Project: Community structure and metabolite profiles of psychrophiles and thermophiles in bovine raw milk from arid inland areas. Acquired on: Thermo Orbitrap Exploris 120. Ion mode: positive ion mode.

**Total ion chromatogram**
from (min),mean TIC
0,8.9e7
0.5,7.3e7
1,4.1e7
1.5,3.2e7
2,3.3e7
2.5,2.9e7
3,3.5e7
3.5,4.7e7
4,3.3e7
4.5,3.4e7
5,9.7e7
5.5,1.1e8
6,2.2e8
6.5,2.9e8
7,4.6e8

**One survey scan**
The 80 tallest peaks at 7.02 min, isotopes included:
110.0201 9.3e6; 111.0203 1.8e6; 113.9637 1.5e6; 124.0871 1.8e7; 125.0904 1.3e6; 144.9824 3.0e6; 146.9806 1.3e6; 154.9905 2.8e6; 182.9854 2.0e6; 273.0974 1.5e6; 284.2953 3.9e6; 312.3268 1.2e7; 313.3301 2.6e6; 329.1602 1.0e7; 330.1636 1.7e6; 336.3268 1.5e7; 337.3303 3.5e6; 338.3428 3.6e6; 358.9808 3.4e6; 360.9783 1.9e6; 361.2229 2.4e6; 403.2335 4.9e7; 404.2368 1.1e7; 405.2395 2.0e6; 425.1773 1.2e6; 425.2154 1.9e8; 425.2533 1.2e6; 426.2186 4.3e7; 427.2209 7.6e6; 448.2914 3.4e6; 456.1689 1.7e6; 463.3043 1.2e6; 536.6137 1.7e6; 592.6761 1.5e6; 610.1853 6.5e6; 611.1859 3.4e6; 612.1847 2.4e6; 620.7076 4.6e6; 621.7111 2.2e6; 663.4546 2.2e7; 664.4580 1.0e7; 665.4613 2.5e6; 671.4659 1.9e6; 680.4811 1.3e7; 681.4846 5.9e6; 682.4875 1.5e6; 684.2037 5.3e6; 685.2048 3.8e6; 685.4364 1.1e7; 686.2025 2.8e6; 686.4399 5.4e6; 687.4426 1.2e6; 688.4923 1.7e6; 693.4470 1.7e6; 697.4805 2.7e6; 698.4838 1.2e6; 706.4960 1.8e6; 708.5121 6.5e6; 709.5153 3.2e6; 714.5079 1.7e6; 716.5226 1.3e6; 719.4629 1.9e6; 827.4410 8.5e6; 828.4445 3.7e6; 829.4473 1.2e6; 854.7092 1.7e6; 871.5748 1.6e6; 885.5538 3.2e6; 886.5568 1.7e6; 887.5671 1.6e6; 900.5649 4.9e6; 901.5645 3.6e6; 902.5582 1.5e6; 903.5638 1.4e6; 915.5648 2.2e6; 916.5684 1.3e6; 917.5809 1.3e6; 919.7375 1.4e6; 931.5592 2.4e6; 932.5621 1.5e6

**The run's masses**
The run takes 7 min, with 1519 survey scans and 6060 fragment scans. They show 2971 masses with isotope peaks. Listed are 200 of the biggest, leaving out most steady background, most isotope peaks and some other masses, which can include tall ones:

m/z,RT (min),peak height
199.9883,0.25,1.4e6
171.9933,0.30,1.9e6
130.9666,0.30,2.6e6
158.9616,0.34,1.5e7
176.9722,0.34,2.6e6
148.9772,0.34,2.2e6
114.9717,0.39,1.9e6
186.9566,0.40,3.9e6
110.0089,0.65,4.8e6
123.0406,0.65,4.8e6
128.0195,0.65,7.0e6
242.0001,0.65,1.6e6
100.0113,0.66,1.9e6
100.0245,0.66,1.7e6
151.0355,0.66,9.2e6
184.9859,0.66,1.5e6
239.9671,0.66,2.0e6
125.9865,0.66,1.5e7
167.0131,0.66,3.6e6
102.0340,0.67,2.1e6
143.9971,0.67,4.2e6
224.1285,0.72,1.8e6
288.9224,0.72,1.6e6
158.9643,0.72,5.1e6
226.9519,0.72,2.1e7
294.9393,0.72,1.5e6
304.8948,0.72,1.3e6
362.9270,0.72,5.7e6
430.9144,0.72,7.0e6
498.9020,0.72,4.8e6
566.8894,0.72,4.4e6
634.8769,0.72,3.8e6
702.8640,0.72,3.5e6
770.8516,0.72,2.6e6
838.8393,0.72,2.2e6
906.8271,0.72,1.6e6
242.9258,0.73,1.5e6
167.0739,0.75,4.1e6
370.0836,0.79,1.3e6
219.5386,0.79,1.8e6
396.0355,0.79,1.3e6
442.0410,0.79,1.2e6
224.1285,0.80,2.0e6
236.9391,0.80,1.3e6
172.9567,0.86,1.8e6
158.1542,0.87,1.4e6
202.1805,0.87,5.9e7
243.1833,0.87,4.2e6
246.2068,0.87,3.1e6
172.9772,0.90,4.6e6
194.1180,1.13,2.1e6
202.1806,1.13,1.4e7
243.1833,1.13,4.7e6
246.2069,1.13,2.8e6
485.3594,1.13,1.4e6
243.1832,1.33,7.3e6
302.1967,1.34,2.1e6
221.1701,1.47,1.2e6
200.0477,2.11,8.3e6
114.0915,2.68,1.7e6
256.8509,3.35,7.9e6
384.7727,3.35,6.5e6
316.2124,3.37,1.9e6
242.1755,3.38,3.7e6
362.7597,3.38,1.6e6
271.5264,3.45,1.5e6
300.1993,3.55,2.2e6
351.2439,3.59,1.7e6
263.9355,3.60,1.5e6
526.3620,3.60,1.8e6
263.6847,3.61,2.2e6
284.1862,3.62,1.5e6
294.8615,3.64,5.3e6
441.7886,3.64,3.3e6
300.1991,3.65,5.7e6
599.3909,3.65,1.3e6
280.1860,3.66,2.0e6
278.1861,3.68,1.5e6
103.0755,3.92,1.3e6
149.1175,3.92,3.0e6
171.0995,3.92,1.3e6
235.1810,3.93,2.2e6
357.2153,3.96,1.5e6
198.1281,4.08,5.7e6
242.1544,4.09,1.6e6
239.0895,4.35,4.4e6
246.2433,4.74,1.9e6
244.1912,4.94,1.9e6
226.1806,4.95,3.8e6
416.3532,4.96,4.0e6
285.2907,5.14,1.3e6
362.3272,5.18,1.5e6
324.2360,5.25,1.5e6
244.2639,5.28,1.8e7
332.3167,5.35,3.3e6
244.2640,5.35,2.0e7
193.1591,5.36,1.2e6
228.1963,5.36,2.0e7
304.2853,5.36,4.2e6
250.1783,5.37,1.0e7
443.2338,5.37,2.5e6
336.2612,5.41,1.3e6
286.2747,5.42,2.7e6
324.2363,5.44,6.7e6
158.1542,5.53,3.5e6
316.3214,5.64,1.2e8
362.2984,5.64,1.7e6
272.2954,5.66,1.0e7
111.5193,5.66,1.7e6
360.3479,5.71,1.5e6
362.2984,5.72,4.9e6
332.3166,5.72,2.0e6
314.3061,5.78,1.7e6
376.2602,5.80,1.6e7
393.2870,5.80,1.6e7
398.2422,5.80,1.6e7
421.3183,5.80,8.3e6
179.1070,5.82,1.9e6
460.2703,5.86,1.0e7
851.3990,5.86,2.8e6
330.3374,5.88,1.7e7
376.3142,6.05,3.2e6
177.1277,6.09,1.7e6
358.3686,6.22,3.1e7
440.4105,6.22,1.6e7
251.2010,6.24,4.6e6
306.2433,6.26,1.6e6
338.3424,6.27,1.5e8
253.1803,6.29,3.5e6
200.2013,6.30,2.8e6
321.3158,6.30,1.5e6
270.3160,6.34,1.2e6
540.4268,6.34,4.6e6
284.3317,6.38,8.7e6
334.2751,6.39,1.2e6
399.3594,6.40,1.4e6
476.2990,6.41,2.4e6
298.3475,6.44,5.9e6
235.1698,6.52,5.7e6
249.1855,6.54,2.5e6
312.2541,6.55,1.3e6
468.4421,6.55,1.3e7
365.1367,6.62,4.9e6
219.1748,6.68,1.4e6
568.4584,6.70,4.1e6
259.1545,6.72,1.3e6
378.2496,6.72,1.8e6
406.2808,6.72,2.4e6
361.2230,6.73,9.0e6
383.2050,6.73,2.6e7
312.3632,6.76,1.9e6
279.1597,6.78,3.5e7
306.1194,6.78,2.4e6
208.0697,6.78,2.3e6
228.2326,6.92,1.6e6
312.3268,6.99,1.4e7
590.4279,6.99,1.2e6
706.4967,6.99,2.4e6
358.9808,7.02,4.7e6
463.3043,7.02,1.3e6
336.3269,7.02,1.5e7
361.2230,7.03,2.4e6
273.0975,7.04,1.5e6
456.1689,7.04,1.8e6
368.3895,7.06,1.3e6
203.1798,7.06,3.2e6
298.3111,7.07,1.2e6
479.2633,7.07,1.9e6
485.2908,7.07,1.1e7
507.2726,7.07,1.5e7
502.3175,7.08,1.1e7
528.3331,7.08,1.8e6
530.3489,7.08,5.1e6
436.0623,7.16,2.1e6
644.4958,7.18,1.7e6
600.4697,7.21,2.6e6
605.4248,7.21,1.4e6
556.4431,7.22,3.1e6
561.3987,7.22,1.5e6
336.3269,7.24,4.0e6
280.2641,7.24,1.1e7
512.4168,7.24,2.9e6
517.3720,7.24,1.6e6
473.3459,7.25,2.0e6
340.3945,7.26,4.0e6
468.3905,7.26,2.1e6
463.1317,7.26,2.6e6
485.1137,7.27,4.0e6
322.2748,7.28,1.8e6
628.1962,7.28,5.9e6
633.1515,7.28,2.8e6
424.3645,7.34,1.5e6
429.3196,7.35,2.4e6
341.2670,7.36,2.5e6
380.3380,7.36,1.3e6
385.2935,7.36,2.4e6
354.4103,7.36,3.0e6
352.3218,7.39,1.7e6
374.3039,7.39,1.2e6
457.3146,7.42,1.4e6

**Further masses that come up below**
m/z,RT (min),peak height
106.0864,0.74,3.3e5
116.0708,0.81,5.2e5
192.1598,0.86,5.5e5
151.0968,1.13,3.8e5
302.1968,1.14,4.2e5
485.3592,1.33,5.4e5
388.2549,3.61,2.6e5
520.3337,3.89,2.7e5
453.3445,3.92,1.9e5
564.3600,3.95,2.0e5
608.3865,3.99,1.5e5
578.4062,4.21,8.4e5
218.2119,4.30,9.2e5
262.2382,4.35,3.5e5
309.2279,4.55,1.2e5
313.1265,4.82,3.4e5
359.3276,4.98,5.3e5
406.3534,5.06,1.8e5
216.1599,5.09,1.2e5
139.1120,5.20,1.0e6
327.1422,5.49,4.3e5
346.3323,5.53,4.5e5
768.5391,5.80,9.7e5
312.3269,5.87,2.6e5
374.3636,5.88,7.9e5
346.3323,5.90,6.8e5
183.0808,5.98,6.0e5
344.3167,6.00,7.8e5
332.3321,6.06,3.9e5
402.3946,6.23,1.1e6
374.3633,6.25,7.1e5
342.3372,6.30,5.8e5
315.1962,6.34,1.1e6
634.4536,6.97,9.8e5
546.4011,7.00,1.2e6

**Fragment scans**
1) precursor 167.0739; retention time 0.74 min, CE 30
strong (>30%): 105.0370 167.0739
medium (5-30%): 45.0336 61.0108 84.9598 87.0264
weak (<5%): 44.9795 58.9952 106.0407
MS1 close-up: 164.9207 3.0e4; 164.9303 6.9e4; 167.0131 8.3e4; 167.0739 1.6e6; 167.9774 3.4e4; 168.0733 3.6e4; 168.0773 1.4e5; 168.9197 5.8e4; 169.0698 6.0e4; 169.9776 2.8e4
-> [M+H]+ of C6H14O3S; best candidate, uncertain: 2-[2-(2-hydroxyethylsulfanyl)ethoxy]ethanol, OCCOCCSCCO.
Structure candidates for C6H14O3S [M+H]+, most likely first:
  2-[2-(2-hydroxyethylsulfanyl)ethoxy]ethanol, OCCOCCSCCO (0.70)
  not listed (0.30)
Assigned peaks:
  m/z 45.0336 C2H5O+
  m/z 61.0108 C2H5S+
  m/z 87.0264 C4H7S+
  m/z 105.0370 C4H9OS+ (loss of C2H6O2)
  m/z 167.0739 C6H15O3S+ (precursor)

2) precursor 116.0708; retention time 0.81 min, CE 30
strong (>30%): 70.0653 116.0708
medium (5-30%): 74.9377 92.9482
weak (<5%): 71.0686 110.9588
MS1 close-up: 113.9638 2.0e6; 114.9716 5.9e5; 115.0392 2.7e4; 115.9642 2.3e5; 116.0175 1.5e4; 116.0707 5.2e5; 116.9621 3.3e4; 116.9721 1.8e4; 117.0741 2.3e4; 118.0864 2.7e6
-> [M+H]+ of C5H9NO2: Proline, O=C(O)C1CCCN1. Likely class: Carboxylic acids and derivatives.
Structure candidates for C5H9NO2 [M+H]+, most likely first:
  Proline, O=C(O)C1CCCN1 (0.97)
  not listed (0.03)
Assigned peaks:
  m/z 70.0653 C4H8N+ pyrrolinium (proline/pyrrolidine immonium)
  m/z 116.0708 C5H10NO2+ (precursor)

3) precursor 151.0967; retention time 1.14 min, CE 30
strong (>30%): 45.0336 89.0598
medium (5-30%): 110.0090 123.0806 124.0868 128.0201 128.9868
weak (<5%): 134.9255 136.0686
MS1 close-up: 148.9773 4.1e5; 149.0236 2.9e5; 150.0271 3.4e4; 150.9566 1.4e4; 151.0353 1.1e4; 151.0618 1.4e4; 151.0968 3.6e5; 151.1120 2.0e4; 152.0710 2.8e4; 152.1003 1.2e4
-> [M+H]+ of C6H14O4, probably Triethylene glycol, OCCOCCOCCO. Likely class: Organooxygen compounds. This scan alone may not settle the call.
Structure candidates for C6H14O4 [M+H]+, most likely first:
  Triethylene glycol, OCCOCCOCCO (0.73)
  not listed (0.27)
Assigned peaks:
  m/z 45.0336 C2H5O+
  m/z 89.0598 C4H9O2+ (*CCOCCO)

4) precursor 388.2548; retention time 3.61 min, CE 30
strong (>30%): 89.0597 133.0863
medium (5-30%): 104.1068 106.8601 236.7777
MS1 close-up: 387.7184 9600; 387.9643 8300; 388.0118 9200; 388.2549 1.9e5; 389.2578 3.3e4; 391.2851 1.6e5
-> [M+NH4]+ of C16H34O9, probably Octaethylene glycol, OCCOCCOCCOCCOCCOCCOCCOCCO.
Structure candidates for C16H34O9 [M+NH4]+, most likely first:
  Octaethylene glycol, OCCOCCOCCOCCOCCOCCOCCOCCO (0.83)
  not listed (0.17)
Assigned peaks:
  m/z 89.0597 C4H9O2+ (*CCOCCO)
  m/z 133.0863 C6H13O3+ (*CCOCCOCCO)

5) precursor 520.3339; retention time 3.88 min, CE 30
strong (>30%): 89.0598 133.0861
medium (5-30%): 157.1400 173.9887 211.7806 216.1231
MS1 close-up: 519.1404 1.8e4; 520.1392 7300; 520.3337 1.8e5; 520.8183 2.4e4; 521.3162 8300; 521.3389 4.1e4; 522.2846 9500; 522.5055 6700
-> [M+NH4]+ of C22H46O12, probably undecaethylene glycol, OCCOCCOCCOCCOCCOCCOCCOCCOCCOCCOCCO. Likely class: Organooxygen compounds.
Structure candidates for C22H46O12 [M+NH4]+, most likely first:
  undecaethylene glycol, OCCOCCOCCOCCOCCOCCOCCOCCOCCOCCOCCO (0.85)
  not listed (0.15)
Assigned peaks:
  m/z 89.0598 C4H9O2+ (*CCOCCO)
  m/z 133.0861 C6H13O3+ (*CCOCCOCCO)
  m/z 216.1231 C10H18NO4+

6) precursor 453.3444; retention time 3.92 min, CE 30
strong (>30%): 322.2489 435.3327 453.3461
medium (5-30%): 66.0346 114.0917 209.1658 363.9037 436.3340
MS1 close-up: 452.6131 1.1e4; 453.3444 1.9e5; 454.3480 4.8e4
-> [M+H]+ of C24H44N4O4; best candidate, uncertain: O=C1CCCCCNC(=O)CCCCCNC(=O)CCCCCNC(=O)CCCCCN1.
Structure candidates for C24H44N4O4 [M+H]+, most likely first:
  O=C1CCCCCNC(=O)CCCCCNC(=O)CCCCCNC(=O)CCCCCN1 (0.63)
  not listed (0.37)
Assigned peaks:
  m/z 66.0346 C4H4N+
  m/z 114.0917 C6H12NO+
  m/z 209.1658 C12H21N2O+
  m/z 322.2489 C18H32N3O2+
  m/z 435.3327 C24H43N4O3+ (loss of H2O)
  m/z 453.3461 C24H45N4O4+ (precursor)

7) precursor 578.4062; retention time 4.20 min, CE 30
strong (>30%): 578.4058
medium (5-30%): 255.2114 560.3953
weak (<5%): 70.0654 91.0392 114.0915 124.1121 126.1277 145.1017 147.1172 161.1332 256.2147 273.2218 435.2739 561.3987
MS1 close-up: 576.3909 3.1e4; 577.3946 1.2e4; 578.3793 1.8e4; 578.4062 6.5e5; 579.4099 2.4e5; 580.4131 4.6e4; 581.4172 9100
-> [M+H]+ of C33H55NO7; probably CC1CCC2(NC1)OC1CC3C4CCC5CC(OC6OC(CO)C(O)C(O)C6O)CCC5(C)C4CCC3(C)C1C2C or a near isomer.
Assigned peaks:
  m/z 70.0654 C4H8N+
  m/z 91.0392 C3H7O3+
  m/z 114.0915 C6H12NO+
  m/z 124.1121 C8H14N+
  m/z 126.1277 C8H16N+
  m/z 145.1017 C11H13+
  m/z 147.1172 C11H15+
  m/z 161.1332 C12H17+
  m/z 255.2114 C19H27+
  m/z 273.2218 C19H29O+
  m/z 435.2739 C25H39O6+
  m/z 560.3953 C33H54NO6+ (loss of H2O)
  m/z 578.4058 C33H56NO7+ (precursor)

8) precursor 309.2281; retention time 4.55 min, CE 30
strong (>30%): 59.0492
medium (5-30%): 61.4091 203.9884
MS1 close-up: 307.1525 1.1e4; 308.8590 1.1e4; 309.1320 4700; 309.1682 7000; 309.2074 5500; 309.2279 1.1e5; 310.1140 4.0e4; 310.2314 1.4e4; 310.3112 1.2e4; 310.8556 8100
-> [M+H]+ of C15H32O6; best candidate, uncertain: PPG (5), CC(O)COC(C)COC(C)COC(C)COC(C)CO. Likely class: Organooxygen compounds. This scan alone may not settle the call.
Structure candidates for C15H32O6 [M+H]+, most likely first:
  PPG (5), CC(O)COC(C)COC(C)COC(C)COC(C)CO (0.63)
  CC(O)COC(C)COCC(C)OCC(C)OCC(C)O (0.05)
  not listed (0.32)
Assigned peaks:
  m/z 59.0492 C3H7O+

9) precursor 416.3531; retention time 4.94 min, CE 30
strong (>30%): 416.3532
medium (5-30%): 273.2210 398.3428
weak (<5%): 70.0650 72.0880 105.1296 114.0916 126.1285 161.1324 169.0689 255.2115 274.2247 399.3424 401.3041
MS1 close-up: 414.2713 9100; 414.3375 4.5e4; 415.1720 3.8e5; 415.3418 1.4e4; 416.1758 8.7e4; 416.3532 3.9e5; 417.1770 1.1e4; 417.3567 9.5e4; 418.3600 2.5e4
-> [M+H]+ of C27H45NO2, probably Tomatidine, CC1CCC2(NC1)OC1CC3C4CCC5CC(O)CCC5(C)C4CCC3(C)C1C2C. Likely class: Steroids and steroid derivatives.
Structure candidates for C27H45NO2 [M+H]+, most likely first:
  Tomatidine, CC1CCC2(NC1)OC1CC3C4CCC5CC(O)CCC5(C)C4CCC3(C)C1C2C (0.88)
  not listed (0.12)
Assigned peaks:
  m/z 70.0650 C4H8N+
  m/z 114.0916 C6H12NO+
  m/z 126.1285 C8H16N+
  m/z 161.1324 C12H17+
  m/z 255.2115 C19H27+
  m/z 273.2210 C19H29O+
  m/z 398.3428 C27H44NO+ (loss of H2O)
  m/z 416.3532 C27H46NO2+ (precursor)

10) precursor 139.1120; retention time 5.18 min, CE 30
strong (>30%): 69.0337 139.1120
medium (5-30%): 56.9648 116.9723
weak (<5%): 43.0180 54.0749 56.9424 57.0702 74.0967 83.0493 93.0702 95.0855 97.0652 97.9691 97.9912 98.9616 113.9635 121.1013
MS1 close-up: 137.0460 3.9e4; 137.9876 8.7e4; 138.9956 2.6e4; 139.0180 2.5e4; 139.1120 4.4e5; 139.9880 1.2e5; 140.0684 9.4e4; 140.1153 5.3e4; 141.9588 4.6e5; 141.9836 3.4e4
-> [M+H]+ of C9H14O, probably Isophorone, CC1=CC(=O)CC(C)(C)C1. Likely class: Organooxygen compounds.
Structure candidates for C9H14O [M+H]+, most likely first:
  Isophorone, CC1=CC(=O)CC(C)(C)C1 (0.72)
  3,4,5-trimethylcyclohex-2-en-1-one, CC1=CC(=O)CC(C)C1C (0.06)
  4-ethyl-3,4-dimethylcyclopent-2-en-1-one, CCC1(C)CC(=O)C=C1C (0.06)
  3,6-dimethylcyclohept-2-en-1-one, CC1=CC(=O)CC(C)CC1 (0.04)
  not listed (0.12)
Assigned peaks:
  m/z 43.0180 C2H3O+ (loss of C7H12)
  m/z 57.0702 C4H9+ (loss of C5H6O)
  m/z 69.0337 C4H5O+ (loss of C5H10)
  m/z 83.0493 C5H7O+ (loss of C4H8)
  m/z 97.0652 C6H9O+ (loss of C3H6)
  m/z 121.1013 C9H13+ (loss of H2O)
  m/z 139.1120 C9H15O+ (precursor)

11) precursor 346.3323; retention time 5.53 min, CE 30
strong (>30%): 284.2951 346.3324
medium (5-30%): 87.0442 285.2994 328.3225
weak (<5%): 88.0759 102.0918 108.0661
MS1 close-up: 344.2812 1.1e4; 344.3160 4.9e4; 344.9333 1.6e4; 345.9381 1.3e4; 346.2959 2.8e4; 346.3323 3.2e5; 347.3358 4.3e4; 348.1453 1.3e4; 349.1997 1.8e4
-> Tentatively 2-[2-(2-hydroxyethoxy)ethyl-tetradecylamino]ethanol, CCCCCCCCCCCCCCN(CCO)CCOCCO or a related isomer (C20H43NO3, [M+H]+). Likely class: Organonitrogen compounds.
Assigned peaks:
  m/z 87.0442 C4H7O2+
  m/z 88.0759 C4H10NO+
  m/z 102.0918 C5H12NO+
  m/z 108.0661 C3H10NO3+
  m/z 284.2951 C18H38NO+ (loss of C2H6O2)
  m/z 328.3225 C20H42NO2+ (loss of H2O)
  m/z 346.3324 C20H44NO3+ (precursor)

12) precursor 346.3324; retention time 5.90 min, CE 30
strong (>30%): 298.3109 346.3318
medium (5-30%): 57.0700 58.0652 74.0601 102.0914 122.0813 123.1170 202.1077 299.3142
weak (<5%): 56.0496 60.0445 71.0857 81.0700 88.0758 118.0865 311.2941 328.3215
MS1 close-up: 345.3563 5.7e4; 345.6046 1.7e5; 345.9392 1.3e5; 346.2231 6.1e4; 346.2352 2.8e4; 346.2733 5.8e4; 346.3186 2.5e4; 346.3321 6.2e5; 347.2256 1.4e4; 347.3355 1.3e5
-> Tentatively N,N-bis(2-hydroxyethyl)hexadecan-1-amine oxide, CCCCCCCCCCCCCCCC[N+]([O-])(CCO)CCO or a related isomer (C20H43NO3, [M+H]+).
Assigned peaks:
  m/z 56.0496 C3H6N+
  m/z 57.0700 C4H9+
  m/z 58.0652 C3H8N+
  m/z 60.0445 C2H6NO+
  m/z 71.0857 C5H11+
  m/z 74.0601 C3H8NO+
  m/z 81.0700 C6H9+
  m/z 88.0758 C4H10NO+
  m/z 102.0914 C5H12NO+
  m/z 118.0865 C5H12NO2+
  m/z 122.0813 C4H12NO3+
  m/z 123.1170 C9H15+
  m/z 298.3109 C19H40NO+ (loss of CH4O2)
  m/z 311.2941 C20H39O2+ (loss of H2O + NH3)
  m/z 328.3215 C20H42NO2+ (loss of H2O)
  m/z 346.3318 C20H44NO3+ (precursor)

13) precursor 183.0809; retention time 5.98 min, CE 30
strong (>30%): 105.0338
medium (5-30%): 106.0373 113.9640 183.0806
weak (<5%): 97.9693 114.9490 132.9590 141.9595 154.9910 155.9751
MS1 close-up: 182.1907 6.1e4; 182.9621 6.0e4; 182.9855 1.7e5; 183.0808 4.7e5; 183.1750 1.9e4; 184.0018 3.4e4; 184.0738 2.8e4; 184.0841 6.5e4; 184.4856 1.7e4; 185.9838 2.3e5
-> [M+H]+ of C13H10O: Benzophenone, O=C(c1ccccc1)c1ccccc1. Likely class: Benzene and substituted derivatives.
Structure candidates for C13H10O [M+H]+, most likely first:
  Benzophenone, O=C(c1ccccc1)c1ccccc1 (0.94)
  not listed (0.06)
Assigned peaks:
  m/z 105.0338 C7H5O+ benzoyl
  m/z 183.0806 C13H11O+ (precursor)

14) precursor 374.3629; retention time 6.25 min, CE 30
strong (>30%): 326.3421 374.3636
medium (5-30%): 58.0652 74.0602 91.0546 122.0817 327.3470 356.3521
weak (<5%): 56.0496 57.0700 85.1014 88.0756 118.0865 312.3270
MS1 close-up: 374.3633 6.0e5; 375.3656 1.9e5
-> Tentatively N,N-bis(2-hydroxyethyl)octadecan-1-amine oxide, CCCCCCCCCCCCCCCCCC[N+]([O-])(CCO)CCO or a related isomer (C22H47NO3, [M+H]+). Likely class: Organonitrogen compounds.
Assigned peaks:
  m/z 56.0496 C3H6N+
  m/z 57.0700 C4H9+
  m/z 58.0652 C3H8N+
  m/z 74.0602 C3H8NO+
  m/z 85.1014 C6H13+
  m/z 88.0756 C4H10NO+
  m/z 91.0546 C7H7+
  m/z 118.0865 C5H12NO2+
  m/z 122.0817 C4H12NO3+
  m/z 312.3270 C20H42NO+ (loss of C2H6O2)
  m/z 326.3421 C21H44NO+ (loss of CH4O2)
  m/z 356.3521 C22H46NO2+ (loss of H2O)
  m/z 374.3636 C22H48NO3+ (precursor)

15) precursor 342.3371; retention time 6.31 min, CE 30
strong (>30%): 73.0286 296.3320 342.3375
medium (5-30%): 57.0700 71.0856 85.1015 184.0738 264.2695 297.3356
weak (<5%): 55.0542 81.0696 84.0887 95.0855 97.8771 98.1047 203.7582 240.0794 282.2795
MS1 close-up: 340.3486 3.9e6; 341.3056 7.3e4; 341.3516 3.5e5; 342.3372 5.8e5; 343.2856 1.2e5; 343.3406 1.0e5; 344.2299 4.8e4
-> Tentatively 2-(octadecylamino)propanoic acid, CCCCCCCCCCCCCCCCCCNC(C)C(=O)O or a related isomer (C21H43NO2, [M+H]+). Likely class: Carboxylic acids and derivatives.
Assigned peaks:
  m/z 55.0542 C4H7+
  m/z 57.0700 C4H9+
  m/z 71.0856 C5H11+
  m/z 73.0286 C3H5O2+
  m/z 81.0696 C6H9+
  m/z 85.1015 C6H13+
  m/z 95.0855 C7H11+
  m/z 264.2695 C18H34N+
  m/z 282.2795 C18H36NO+ (loss of C3H8O)
  m/z 296.3320 C20H42N+ (loss of CH2O2)
  m/z 342.3375 C21H44NO2+ (precursor)

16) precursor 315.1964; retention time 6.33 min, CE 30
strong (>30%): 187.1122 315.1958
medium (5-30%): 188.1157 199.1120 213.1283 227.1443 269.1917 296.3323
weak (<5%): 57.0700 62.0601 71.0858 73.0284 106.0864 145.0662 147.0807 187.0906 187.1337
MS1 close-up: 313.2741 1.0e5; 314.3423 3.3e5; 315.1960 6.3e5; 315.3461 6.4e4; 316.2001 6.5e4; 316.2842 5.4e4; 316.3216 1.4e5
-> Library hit: 1,4a-dimethyl-9-oxo-7-propan-2-yl-3,4,10,10a-tetrahydro-2H-phenanthrene-1-carboxylic acid; C20H26O3; [M+H]+; CC(C)c1ccc2c(c1)C(=O)CC1C(C)(C(=O)O)CCCC21C. Class: Lipids and lipid-like molecules / Prenol lipids.
Assigned peaks:
  m/z 147.0807 C10H11O+
  m/z 187.1122 C13H15O+
  m/z 199.1120 C14H15O+
  m/z 213.1283 C15H17O+
  m/z 227.1443 C16H19O+ (loss of C4H8O2)
  m/z 315.1958 C20H27O3+ (precursor)

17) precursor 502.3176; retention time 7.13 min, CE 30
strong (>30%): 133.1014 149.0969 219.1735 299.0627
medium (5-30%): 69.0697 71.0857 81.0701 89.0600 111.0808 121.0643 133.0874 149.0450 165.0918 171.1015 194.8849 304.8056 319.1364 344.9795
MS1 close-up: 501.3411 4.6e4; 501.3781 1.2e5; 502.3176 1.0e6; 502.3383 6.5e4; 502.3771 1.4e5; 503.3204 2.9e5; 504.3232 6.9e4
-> [M+NH4]+ of C29H40O6; probably CCCc1ccc(C2OC(C(O)CO)C3OC(c4ccc(CCC)cc4)OC(CCC)C3O2)cc1 or a near isomer. This scan alone may not settle the call.
Structure candidates for C29H40O6 [M+NH4]+, most likely first:
  CCCc1ccc(C2OC(C(O)CO)C3OC(c4ccc(CCC)cc4)OC(CCC)C3O2)cc1 (0.35)
  not listed (0.65)
Assigned peaks:
  m/z 69.0697 C5H9+
  m/z 71.0857 C5H11+
  m/z 81.0701 C6H9+
  m/z 111.0808 C7H11O+
  m/z 121.0643 C8H9O+
  m/z 133.1014 C10H13+
  m/z 149.0450 C5H9O5+
  m/z 149.0969 C10H13O+
  m/z 165.0918 C10H13O2+
  m/z 171.1015 C9H15O3+

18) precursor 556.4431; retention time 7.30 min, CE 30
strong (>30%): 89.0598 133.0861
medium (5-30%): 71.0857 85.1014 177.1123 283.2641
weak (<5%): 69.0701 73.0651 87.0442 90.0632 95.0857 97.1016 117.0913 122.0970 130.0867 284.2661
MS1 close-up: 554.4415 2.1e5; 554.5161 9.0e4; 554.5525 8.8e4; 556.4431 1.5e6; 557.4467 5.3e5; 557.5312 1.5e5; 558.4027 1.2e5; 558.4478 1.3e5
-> [M+NH4]+ of C28H58O9; probably Octaethylene glycol monododecyl ether, CCCCCCCCCCCCOCCOCCOCCOCCOCCOCCOCCOCCO or a near isomer. Likely class: Organooxygen compounds.
Assigned peaks:
  m/z 71.0857 C5H11+
  m/z 73.0651 C4H9O+
  m/z 85.1014 C6H13+
  m/z 89.0598 C4H9O2+
  m/z 133.0861 C6H13O3+
  m/z 177.1123 C8H17O4+
  m/z 283.2641 C18H35O2+

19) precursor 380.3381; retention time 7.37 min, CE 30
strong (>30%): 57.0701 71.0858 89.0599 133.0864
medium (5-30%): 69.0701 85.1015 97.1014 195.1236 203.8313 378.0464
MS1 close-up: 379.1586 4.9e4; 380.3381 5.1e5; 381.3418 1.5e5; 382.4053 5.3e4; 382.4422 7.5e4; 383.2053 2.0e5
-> [M+NH4]+ of C20H42O5; probably 3,6,9,12-Tetraoxatetracosan-1-ol, CCCCCCCCCCCCOCCOCCOCCOCCO or a near isomer. Likely class: Organooxygen compounds.
Assigned peaks:
  m/z 57.0701 C4H9+
  m/z 69.0701 C5H9+
  m/z 71.0858 C5H11+
  m/z 85.1015 C6H13+
  m/z 97.1014 C7H13+
  m/z 195.1236 C8H19O5+

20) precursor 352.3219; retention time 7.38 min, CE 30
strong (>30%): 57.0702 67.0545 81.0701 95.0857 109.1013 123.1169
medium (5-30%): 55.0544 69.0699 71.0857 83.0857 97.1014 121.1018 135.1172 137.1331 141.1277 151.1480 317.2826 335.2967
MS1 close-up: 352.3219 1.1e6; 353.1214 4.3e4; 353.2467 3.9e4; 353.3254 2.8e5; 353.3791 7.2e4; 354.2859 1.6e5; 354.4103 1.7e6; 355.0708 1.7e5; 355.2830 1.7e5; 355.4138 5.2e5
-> Tentatively the lipid FA 22:3 (C22H38O2, [M+NH4]+).
Assigned peaks:
  m/z 55.0544 C4H7+
  m/z 57.0702 C4H9+
  m/z 67.0545 C5H7+
  m/z 69.0699 C5H9+
  m/z 71.0857 C5H11+
  m/z 81.0701 C6H9+
  m/z 83.0857 C6H11+
  m/z 95.0857 C7H11+
  m/z 97.1014 C7H13+
  m/z 109.1013 C8H13+
  m/z 121.1018 C9H13+
  m/z 123.1169 C9H15+
  m/z 135.1172 C10H15+
  m/z 137.1331 C10H17+
  m/z 141.1277 C9H17O+
  m/z 151.1480 C11H19+

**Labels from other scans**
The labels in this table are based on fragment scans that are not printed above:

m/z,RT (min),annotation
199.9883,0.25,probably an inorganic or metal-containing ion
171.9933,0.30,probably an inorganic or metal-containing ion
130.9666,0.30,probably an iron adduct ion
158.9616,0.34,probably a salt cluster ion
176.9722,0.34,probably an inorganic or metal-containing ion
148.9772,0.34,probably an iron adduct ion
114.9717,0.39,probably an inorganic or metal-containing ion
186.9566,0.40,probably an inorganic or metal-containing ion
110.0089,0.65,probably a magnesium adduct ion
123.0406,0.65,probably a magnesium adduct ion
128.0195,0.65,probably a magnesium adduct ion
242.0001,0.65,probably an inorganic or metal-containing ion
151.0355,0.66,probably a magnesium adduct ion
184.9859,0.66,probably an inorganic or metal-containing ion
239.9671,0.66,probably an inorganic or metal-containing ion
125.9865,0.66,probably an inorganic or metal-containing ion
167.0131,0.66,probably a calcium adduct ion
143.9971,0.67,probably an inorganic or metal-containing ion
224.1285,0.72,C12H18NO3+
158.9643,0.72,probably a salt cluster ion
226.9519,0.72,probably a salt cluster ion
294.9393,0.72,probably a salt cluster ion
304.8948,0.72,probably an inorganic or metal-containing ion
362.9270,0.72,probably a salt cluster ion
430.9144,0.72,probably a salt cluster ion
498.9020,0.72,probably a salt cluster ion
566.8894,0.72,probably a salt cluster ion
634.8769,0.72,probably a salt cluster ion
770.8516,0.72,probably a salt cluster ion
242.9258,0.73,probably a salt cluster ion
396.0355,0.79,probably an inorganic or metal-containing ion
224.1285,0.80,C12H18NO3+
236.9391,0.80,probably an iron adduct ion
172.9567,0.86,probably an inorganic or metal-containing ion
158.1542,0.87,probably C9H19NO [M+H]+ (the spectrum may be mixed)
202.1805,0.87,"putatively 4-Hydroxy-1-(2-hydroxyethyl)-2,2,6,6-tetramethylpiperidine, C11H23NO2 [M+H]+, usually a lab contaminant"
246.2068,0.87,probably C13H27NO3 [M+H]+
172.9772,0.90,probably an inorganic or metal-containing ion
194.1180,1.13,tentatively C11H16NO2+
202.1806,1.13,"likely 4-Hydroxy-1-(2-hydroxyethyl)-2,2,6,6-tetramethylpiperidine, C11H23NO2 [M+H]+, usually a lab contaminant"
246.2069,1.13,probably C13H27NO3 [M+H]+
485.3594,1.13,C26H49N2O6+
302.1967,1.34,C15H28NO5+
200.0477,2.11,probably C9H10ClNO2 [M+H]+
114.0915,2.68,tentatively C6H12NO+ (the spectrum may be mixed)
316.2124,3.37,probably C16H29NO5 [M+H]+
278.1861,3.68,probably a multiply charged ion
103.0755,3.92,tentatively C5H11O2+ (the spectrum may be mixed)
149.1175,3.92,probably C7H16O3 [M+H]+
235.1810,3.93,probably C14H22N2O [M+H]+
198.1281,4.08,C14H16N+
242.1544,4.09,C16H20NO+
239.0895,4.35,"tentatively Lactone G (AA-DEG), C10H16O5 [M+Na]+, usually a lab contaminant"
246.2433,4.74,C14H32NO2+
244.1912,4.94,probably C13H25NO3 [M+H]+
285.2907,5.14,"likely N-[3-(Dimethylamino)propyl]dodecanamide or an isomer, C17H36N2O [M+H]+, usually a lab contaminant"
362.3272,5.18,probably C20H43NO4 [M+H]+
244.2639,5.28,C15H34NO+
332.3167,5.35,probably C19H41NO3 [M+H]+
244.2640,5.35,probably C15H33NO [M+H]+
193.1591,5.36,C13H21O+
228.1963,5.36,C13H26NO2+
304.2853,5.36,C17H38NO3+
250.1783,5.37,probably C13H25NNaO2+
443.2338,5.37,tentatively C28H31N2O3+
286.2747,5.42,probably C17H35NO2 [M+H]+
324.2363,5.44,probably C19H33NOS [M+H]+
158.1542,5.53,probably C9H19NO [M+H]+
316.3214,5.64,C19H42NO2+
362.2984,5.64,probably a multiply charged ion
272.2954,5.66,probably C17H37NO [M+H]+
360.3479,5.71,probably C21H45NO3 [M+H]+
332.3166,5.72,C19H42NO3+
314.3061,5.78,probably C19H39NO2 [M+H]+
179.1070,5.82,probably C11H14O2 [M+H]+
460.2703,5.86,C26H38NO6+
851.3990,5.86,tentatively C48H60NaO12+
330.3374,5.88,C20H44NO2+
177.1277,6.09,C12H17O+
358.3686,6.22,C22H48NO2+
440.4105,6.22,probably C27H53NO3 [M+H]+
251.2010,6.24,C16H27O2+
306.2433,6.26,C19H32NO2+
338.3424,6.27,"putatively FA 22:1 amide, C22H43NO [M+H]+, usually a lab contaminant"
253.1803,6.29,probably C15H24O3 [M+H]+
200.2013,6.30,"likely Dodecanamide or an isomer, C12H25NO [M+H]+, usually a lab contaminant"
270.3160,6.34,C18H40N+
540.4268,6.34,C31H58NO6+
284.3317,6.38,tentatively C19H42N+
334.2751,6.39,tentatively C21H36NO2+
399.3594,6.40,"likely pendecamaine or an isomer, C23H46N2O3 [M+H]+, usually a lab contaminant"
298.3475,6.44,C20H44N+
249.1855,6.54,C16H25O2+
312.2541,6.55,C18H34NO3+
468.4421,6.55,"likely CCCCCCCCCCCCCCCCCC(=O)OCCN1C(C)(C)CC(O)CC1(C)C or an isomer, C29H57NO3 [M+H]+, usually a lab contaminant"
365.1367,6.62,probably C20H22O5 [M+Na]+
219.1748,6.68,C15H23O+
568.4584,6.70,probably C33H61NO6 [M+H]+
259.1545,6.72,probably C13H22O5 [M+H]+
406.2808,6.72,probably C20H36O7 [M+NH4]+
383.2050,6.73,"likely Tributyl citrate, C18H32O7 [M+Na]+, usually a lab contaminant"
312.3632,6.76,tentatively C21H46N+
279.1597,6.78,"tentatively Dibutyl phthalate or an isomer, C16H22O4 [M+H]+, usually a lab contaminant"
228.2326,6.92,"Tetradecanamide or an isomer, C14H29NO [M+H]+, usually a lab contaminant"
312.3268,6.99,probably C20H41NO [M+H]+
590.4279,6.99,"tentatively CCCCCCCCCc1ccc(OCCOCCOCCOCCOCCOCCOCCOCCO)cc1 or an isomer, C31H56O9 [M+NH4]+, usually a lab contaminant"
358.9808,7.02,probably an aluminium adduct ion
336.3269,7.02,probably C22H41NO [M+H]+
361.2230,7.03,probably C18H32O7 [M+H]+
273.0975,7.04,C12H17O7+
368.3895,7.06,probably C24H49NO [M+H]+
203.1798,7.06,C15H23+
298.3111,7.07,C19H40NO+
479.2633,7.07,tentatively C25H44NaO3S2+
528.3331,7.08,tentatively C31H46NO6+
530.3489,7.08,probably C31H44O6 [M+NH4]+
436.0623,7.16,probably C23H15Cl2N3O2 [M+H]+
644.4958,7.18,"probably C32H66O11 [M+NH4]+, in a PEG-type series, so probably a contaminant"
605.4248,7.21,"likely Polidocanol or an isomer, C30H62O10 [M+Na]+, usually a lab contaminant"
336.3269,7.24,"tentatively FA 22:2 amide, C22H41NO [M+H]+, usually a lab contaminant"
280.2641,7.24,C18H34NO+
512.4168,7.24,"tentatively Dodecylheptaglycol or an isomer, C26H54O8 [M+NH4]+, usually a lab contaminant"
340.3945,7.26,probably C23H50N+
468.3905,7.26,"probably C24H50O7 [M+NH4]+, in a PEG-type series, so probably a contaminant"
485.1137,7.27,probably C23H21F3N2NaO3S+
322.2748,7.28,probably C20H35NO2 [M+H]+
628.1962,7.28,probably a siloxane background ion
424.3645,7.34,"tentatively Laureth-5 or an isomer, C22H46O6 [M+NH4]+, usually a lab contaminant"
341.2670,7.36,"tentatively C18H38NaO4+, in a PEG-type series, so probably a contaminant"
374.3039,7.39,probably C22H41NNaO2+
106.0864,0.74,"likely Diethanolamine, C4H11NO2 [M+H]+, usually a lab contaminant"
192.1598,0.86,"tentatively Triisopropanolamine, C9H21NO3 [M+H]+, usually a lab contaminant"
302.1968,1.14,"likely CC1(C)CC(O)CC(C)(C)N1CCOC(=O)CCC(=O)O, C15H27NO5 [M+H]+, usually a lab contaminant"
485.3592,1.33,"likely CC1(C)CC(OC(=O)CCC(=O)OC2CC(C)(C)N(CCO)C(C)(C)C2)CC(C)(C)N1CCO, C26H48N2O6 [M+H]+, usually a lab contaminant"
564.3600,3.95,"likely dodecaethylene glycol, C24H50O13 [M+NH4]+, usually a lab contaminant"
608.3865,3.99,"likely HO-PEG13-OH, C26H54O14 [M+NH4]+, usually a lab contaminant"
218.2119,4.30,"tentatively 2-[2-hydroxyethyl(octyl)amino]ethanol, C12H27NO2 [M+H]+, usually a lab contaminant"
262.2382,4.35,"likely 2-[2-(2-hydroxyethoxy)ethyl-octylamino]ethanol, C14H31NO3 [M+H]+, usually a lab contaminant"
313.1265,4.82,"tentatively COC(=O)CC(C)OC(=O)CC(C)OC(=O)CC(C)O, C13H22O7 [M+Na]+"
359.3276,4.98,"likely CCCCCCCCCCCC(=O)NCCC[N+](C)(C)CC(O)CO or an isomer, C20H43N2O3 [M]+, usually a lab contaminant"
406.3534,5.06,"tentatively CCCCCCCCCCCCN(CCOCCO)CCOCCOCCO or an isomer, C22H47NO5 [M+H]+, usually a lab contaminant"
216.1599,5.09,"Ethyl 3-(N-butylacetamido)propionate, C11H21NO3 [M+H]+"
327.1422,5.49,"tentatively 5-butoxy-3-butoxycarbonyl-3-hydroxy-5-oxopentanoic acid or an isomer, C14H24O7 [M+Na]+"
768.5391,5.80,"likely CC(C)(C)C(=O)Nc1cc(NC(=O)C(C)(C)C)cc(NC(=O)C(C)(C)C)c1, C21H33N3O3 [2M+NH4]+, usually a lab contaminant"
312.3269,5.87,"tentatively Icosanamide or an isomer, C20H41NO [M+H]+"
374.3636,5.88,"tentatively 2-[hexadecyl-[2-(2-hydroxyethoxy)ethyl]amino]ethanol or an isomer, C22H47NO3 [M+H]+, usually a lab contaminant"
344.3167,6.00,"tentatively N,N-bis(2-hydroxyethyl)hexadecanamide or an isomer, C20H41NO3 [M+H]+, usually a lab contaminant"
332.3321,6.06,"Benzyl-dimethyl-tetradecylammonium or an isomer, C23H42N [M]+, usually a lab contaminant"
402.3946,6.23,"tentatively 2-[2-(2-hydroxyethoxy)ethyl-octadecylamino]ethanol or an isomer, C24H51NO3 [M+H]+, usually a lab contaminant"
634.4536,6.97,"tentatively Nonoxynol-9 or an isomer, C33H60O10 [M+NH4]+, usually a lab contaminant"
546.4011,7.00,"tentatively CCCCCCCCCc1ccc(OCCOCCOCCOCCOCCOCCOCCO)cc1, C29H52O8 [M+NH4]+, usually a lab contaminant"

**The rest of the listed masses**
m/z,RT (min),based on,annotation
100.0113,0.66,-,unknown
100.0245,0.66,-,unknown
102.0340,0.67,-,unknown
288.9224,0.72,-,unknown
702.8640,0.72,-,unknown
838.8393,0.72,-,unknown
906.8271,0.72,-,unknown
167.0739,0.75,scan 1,"tentatively 2-[2-(2-hydroxyethylsulfanyl)ethoxy]ethanol, C6H14O3S [M+H]+, usually a lab contaminant"
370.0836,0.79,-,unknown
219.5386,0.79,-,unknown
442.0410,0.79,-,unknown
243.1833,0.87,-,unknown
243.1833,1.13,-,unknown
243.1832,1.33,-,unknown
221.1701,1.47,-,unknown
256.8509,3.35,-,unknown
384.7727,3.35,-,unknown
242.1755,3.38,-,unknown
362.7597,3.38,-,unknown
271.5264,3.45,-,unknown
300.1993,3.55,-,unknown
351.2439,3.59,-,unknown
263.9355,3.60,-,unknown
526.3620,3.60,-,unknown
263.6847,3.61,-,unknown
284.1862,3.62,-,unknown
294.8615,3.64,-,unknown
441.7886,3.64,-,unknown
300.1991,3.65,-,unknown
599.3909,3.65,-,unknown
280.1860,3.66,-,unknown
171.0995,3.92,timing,probably [M+Na]+ of the molecule that gives 149.1175 (C7H16O3)
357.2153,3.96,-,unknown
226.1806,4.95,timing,probably [M+H-H2O]+ of the molecule that gives 244.1912 (C13H25NO3)
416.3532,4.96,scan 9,"likely Tomatidine, C27H45NO2 [M+H]+"
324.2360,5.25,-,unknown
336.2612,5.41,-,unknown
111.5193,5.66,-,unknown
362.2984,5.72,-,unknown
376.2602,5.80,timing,"probably [M+H]+ of the molecule that gives 768.5391 (C21H33N3O3), usually a lab contaminant"
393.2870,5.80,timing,"probably [M+NH4]+ of the molecule that gives 768.5391 (C21H33N3O3), usually a lab contaminant"
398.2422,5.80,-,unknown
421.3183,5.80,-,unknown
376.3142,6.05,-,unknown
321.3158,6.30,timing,"probably [M+H-NH3]+ of the molecule that gives 338.3424 (putatively FA 22:1 amide), usually a lab contaminant"
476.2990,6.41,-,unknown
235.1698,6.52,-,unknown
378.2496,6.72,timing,"probably [M+NH4]+ of the molecule that gives 383.2050 (likely Tributyl citrate), usually a lab contaminant"
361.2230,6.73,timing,"probably [M+H]+ of the molecule that gives 383.2050 (likely Tributyl citrate), usually a lab contaminant"
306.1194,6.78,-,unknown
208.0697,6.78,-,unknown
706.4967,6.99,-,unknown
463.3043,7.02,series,"likely an ethoxylated polymer, in a series 44.026 Da apart in neutral mass"
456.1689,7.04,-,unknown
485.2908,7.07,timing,probably [M+H]+ of the molecule that gives 502.3175 (C29H40O6)
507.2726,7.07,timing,probably [M+Na]+ of the molecule that gives 502.3175 (C29H40O6)
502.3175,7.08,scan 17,"likely CCCc1ccc(C2OC(C(O)CO)C3OC(c4ccc(CCC)cc4)OC(CCC)C3O2)cc1 or an isomer, C29H40O6 [M+NH4]+"
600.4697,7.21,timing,"probably [M+NH4]+ of the molecule that gives 605.4248 (likely Polidocanol or an isomer), usually a lab contaminant"
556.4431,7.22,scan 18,"likely Octaethylene glycol monododecyl ether or an isomer, C28H58O9 [M+NH4]+, usually a lab contaminant"
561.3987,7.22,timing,"probably [M+Na]+ of the molecule that gives 556.4431 (likely Octaethylene glycol monododecyl ether or an isomer), usually a lab contaminant"
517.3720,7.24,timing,"probably [M+Na]+ of the molecule that gives 512.4168 (tentatively Dodecylheptaglycol or an isomer), usually a lab contaminant"
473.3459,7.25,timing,"probably [M+Na]+ of the molecule that gives 468.3905 (C24H50O7), in a PEG-type series, so probably a contaminant"
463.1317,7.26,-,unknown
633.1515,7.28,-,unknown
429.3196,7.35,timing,"probably [M+Na]+ of the molecule that gives 424.3645 (tentatively Laureth-5 or an isomer), usually a lab contaminant"
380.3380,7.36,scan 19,"likely 3,6,9,12-Tetraoxatetracosan-1-ol or an isomer, C20H42O5 [M+NH4]+, usually a lab contaminant"
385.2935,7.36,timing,"probably [M+Na]+ of the molecule that gives 380.3380 (likely 3,6,9,12-Tetraoxatetracosan-1-ol or an isomer), usually a lab contaminant"
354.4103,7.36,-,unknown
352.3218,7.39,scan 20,"tentatively FA 22:3, C22H38O2 [M+NH4]+"
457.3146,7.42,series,"likely an ethoxylated polymer, in a series 44.026 Da apart in neutral mass"
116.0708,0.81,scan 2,"Proline, C5H9NO2 [M+H]+"
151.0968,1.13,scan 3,"likely Triethylene glycol, C6H14O4 [M+H]+, usually a lab contaminant"
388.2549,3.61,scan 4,"likely Octaethylene glycol, C16H34O9 [M+NH4]+, usually a lab contaminant"
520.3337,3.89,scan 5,"likely undecaethylene glycol, C22H46O12 [M+NH4]+, usually a lab contaminant"
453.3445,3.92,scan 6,"tentatively O=C1CCCCCNC(=O)CCCCCNC(=O)CCCCCNC(=O)CCCCCN1, C24H44N4O4 [M+H]+, usually a lab contaminant"
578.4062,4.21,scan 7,"likely CC1CCC2(NC1)OC1CC3C4CCC5CC(OC6OC(CO)C(O)C(O)C6O)CCC5(C)C4CCC3(C)C1C2C or an isomer, C33H55NO7 [M+H]+"
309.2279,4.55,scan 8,"tentatively PPG (5), C15H32O6 [M+H]+, usually a lab contaminant"
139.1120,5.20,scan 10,"likely Isophorone, C9H14O [M+H]+"
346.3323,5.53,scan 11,"tentatively 2-[2-(2-hydroxyethoxy)ethyl-tetradecylamino]ethanol or an isomer, C20H43NO3 [M+H]+, usually a lab contaminant"
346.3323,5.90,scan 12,"tentatively N,N-bis(2-hydroxyethyl)hexadecan-1-amine oxide or an isomer, C20H43NO3 [M+H]+, usually a lab contaminant"
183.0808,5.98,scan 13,"Benzophenone, C13H10O [M+H]+, usually a lab contaminant"
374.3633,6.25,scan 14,"tentatively N,N-bis(2-hydroxyethyl)octadecan-1-amine oxide or an isomer, C22H47NO3 [M+H]+, usually a lab contaminant"
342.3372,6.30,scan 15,"tentatively 2-(octadecylamino)propanoic acid or an isomer, C21H43NO2 [M+H]+"
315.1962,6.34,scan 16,"putatively 1,4a-dimethyl-9-oxo-7-propan-2-yl-3,4,10,10a-tetrahydro-2H-phenanthrene-1-carboxylic acid, C20H26O3 [M+H]+"

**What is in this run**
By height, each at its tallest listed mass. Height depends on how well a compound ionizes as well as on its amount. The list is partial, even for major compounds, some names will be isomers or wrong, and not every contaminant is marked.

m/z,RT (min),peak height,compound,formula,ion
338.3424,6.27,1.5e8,"putatively FA 22:1 amide, usually a lab contaminant",C22H43NO,[M+H]+
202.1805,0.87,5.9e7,"putatively 4-Hydroxy-1-(2-hydroxyethyl)-2,2,6,6-tetramethylpiperidine, usually a lab contaminant",C11H23NO2,[M+H]+
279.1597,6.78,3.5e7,"tentatively Dibutyl phthalate or an isomer, usually a lab contaminant",C16H22O4,[M+H]+
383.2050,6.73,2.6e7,"likely Tributyl citrate, usually a lab contaminant",C18H32O7,[M+Na]+
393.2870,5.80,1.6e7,"likely CC(C)(C)C(=O)Nc1cc(NC(=O)C(C)(C)C)cc(NC(=O)C(C)(C)C)c1, usually a lab contaminant",C21H33N3O3,probably [M+NH4]+
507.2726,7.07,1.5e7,likely CCCc1ccc(C2OC(C(O)CO)C3OC(c4ccc(CCC)cc4)OC(CCC)C3O2)cc1 or an isomer,C29H40O6,probably [M+Na]+
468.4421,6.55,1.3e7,"likely CCCCCCCCCCCCCCCCCC(=O)OCCN1C(C)(C)CC(O)CC1(C)C or an isomer, usually a lab contaminant",C29H57NO3,[M+H]+
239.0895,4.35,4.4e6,"tentatively Lactone G (AA-DEG), usually a lab contaminant",C10H16O5,[M+Na]+
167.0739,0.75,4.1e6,"tentatively 2-[2-(2-hydroxyethylsulfanyl)ethoxy]ethanol, usually a lab contaminant",C6H14O3S,[M+H]+
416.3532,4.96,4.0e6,likely Tomatidine,C27H45NO2,[M+H]+
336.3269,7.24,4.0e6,"tentatively FA 22:2 amide, usually a lab contaminant",C22H41NO,[M+H]+
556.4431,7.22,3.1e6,"likely Octaethylene glycol monododecyl ether or an isomer, usually a lab contaminant",C28H58O9,[M+NH4]+
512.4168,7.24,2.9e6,"tentatively Dodecylheptaglycol or an isomer, usually a lab contaminant",C26H54O8,[M+NH4]+
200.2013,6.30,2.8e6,"likely Dodecanamide or an isomer, usually a lab contaminant",C12H25NO,[M+H]+
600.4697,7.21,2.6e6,"likely Polidocanol or an isomer, usually a lab contaminant",C30H62O10,probably [M+NH4]+
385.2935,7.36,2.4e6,"likely 3,6,9,12-Tetraoxatetracosan-1-ol or an isomer, usually a lab contaminant",C20H42O5,probably [M+Na]+
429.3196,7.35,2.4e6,"tentatively Laureth-5 or an isomer, usually a lab contaminant",C22H46O6,probably [M+Na]+
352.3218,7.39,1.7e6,tentatively FA 22:3,C22H38O2,[M+NH4]+
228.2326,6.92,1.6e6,"Tetradecanamide or an isomer, usually a lab contaminant",C14H29NO,[M+H]+
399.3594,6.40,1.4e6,"likely pendecamaine or an isomer, usually a lab contaminant",C23H46N2O3,[M+H]+
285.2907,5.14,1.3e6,"likely N-[3-(Dimethylamino)propyl]dodecanamide or an isomer, usually a lab contaminant",C17H36N2O,[M+H]+
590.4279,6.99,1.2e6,"tentatively CCCCCCCCCc1ccc(OCCOCCOCCOCCOCCOCCOCCOCCO)cc1 or an isomer, usually a lab contaminant",C31H56O9,[M+NH4]+
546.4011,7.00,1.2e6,"tentatively CCCCCCCCCc1ccc(OCCOCCOCCOCCOCCOCCOCCO)cc1, usually a lab contaminant",C29H52O8,[M+NH4]+
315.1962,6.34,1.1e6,"putatively 1,4a-dimethyl-9-oxo-7-propan-2-yl-3,4,10,10a-tetrahydro-2H-phenanthrene-1-carboxylic acid",C20H26O3,[M+H]+
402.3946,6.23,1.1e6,"tentatively 2-[2-(2-hydroxyethoxy)ethyl-octadecylamino]ethanol or an isomer, usually a lab contaminant",C24H51NO3,[M+H]+
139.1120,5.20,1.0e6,likely Isophorone,C9H14O,[M+H]+
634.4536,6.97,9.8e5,"tentatively Nonoxynol-9 or an isomer, usually a lab contaminant",C33H60O10,[M+NH4]+
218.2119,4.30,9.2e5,"tentatively 2-[2-hydroxyethyl(octyl)amino]ethanol, usually a lab contaminant",C12H27NO2,[M+H]+
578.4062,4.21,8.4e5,likely CC1CCC2(NC1)OC1CC3C4CCC5CC(OC6OC(CO)C(O)C(O)C6O)CCC5(C)C4CCC3(C)C1C2C or an isomer,C33H55NO7,[M+H]+
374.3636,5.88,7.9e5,"tentatively 2-[hexadecyl-[2-(2-hydroxyethoxy)ethyl]amino]ethanol or an isomer, usually a lab contaminant",C22H47NO3,[M+H]+
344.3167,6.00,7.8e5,"tentatively N,N-bis(2-hydroxyethyl)hexadecanamide or an isomer, usually a lab contaminant",C20H41NO3,[M+H]+
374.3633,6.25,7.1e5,"tentatively N,N-bis(2-hydroxyethyl)octadecan-1-amine oxide or an isomer, usually a lab contaminant",C22H47NO3,[M+H]+
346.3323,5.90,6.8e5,"tentatively N,N-bis(2-hydroxyethyl)hexadecan-1-amine oxide or an isomer, usually a lab contaminant",C20H43NO3,[M+H]+
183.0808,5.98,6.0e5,"Benzophenone, usually a lab contaminant",C13H10O,[M+H]+
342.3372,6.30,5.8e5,tentatively 2-(octadecylamino)propanoic acid or an isomer,C21H43NO2,[M+H]+
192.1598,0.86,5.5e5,"tentatively Triisopropanolamine, usually a lab contaminant",C9H21NO3,[M+H]+
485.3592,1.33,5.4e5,"likely CC1(C)CC(OC(=O)CCC(=O)OC2CC(C)(C)N(CCO)C(C)(C)C2)CC(C)(C)N1CCO, usually a lab contaminant",C26H48N2O6,[M+H]+
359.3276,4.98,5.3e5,"likely CCCCCCCCCCCC(=O)NCCC[N+](C)(C)CC(O)CO or an isomer, usually a lab contaminant",C20H43N2O3,[M]+
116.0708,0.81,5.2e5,Proline,C5H9NO2,[M+H]+
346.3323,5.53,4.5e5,"tentatively 2-[2-(2-hydroxyethoxy)ethyl-tetradecylamino]ethanol or an isomer, usually a lab contaminant",C20H43NO3,[M+H]+
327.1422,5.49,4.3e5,tentatively 5-butoxy-3-butoxycarbonyl-3-hydroxy-5-oxopentanoic acid or an isomer,C14H24O7,[M+Na]+
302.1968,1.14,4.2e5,"likely CC1(C)CC(O)CC(C)(C)N1CCOC(=O)CCC(=O)O, usually a lab contaminant",C15H27NO5,[M+H]+
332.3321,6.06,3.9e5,"Benzyl-dimethyl-tetradecylammonium or an isomer, usually a lab contaminant",C23H42N,[M]+
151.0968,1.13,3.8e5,"likely Triethylene glycol, usually a lab contaminant",C6H14O4,[M+H]+
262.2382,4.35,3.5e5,"likely 2-[2-(2-hydroxyethoxy)ethyl-octylamino]ethanol, usually a lab contaminant",C14H31NO3,[M+H]+
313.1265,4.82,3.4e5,tentatively COC(=O)CC(C)OC(=O)CC(C)OC(=O)CC(C)O,C13H22O7,[M+Na]+
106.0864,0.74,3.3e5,"likely Diethanolamine, usually a lab contaminant",C4H11NO2,[M+H]+
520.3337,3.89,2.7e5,"likely undecaethylene glycol, usually a lab contaminant",C22H46O12,[M+NH4]+
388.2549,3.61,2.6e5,"likely Octaethylene glycol, usually a lab contaminant",C16H34O9,[M+NH4]+
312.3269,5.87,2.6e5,tentatively Icosanamide or an isomer,C20H41NO,[M+H]+
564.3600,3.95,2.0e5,"likely dodecaethylene glycol, usually a lab contaminant",C24H50O13,[M+NH4]+
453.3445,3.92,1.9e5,"tentatively O=C1CCCCCNC(=O)CCCCCNC(=O)CCCCCNC(=O)CCCCCN1, usually a lab contaminant",C24H44N4O4,[M+H]+
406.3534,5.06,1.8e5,"tentatively CCCCCCCCCCCCN(CCOCCO)CCOCCOCCO or an isomer, usually a lab contaminant",C22H47NO5,[M+H]+
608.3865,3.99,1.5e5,"likely HO-PEG13-OH, usually a lab contaminant",C26H54O14,[M+NH4]+
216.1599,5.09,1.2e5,Ethyl 3-(N-butylacetamido)propionate,C11H21NO3,[M+H]+
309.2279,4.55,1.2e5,"tentatively PPG (5), usually a lab contaminant",C15H32O6,[M+H]+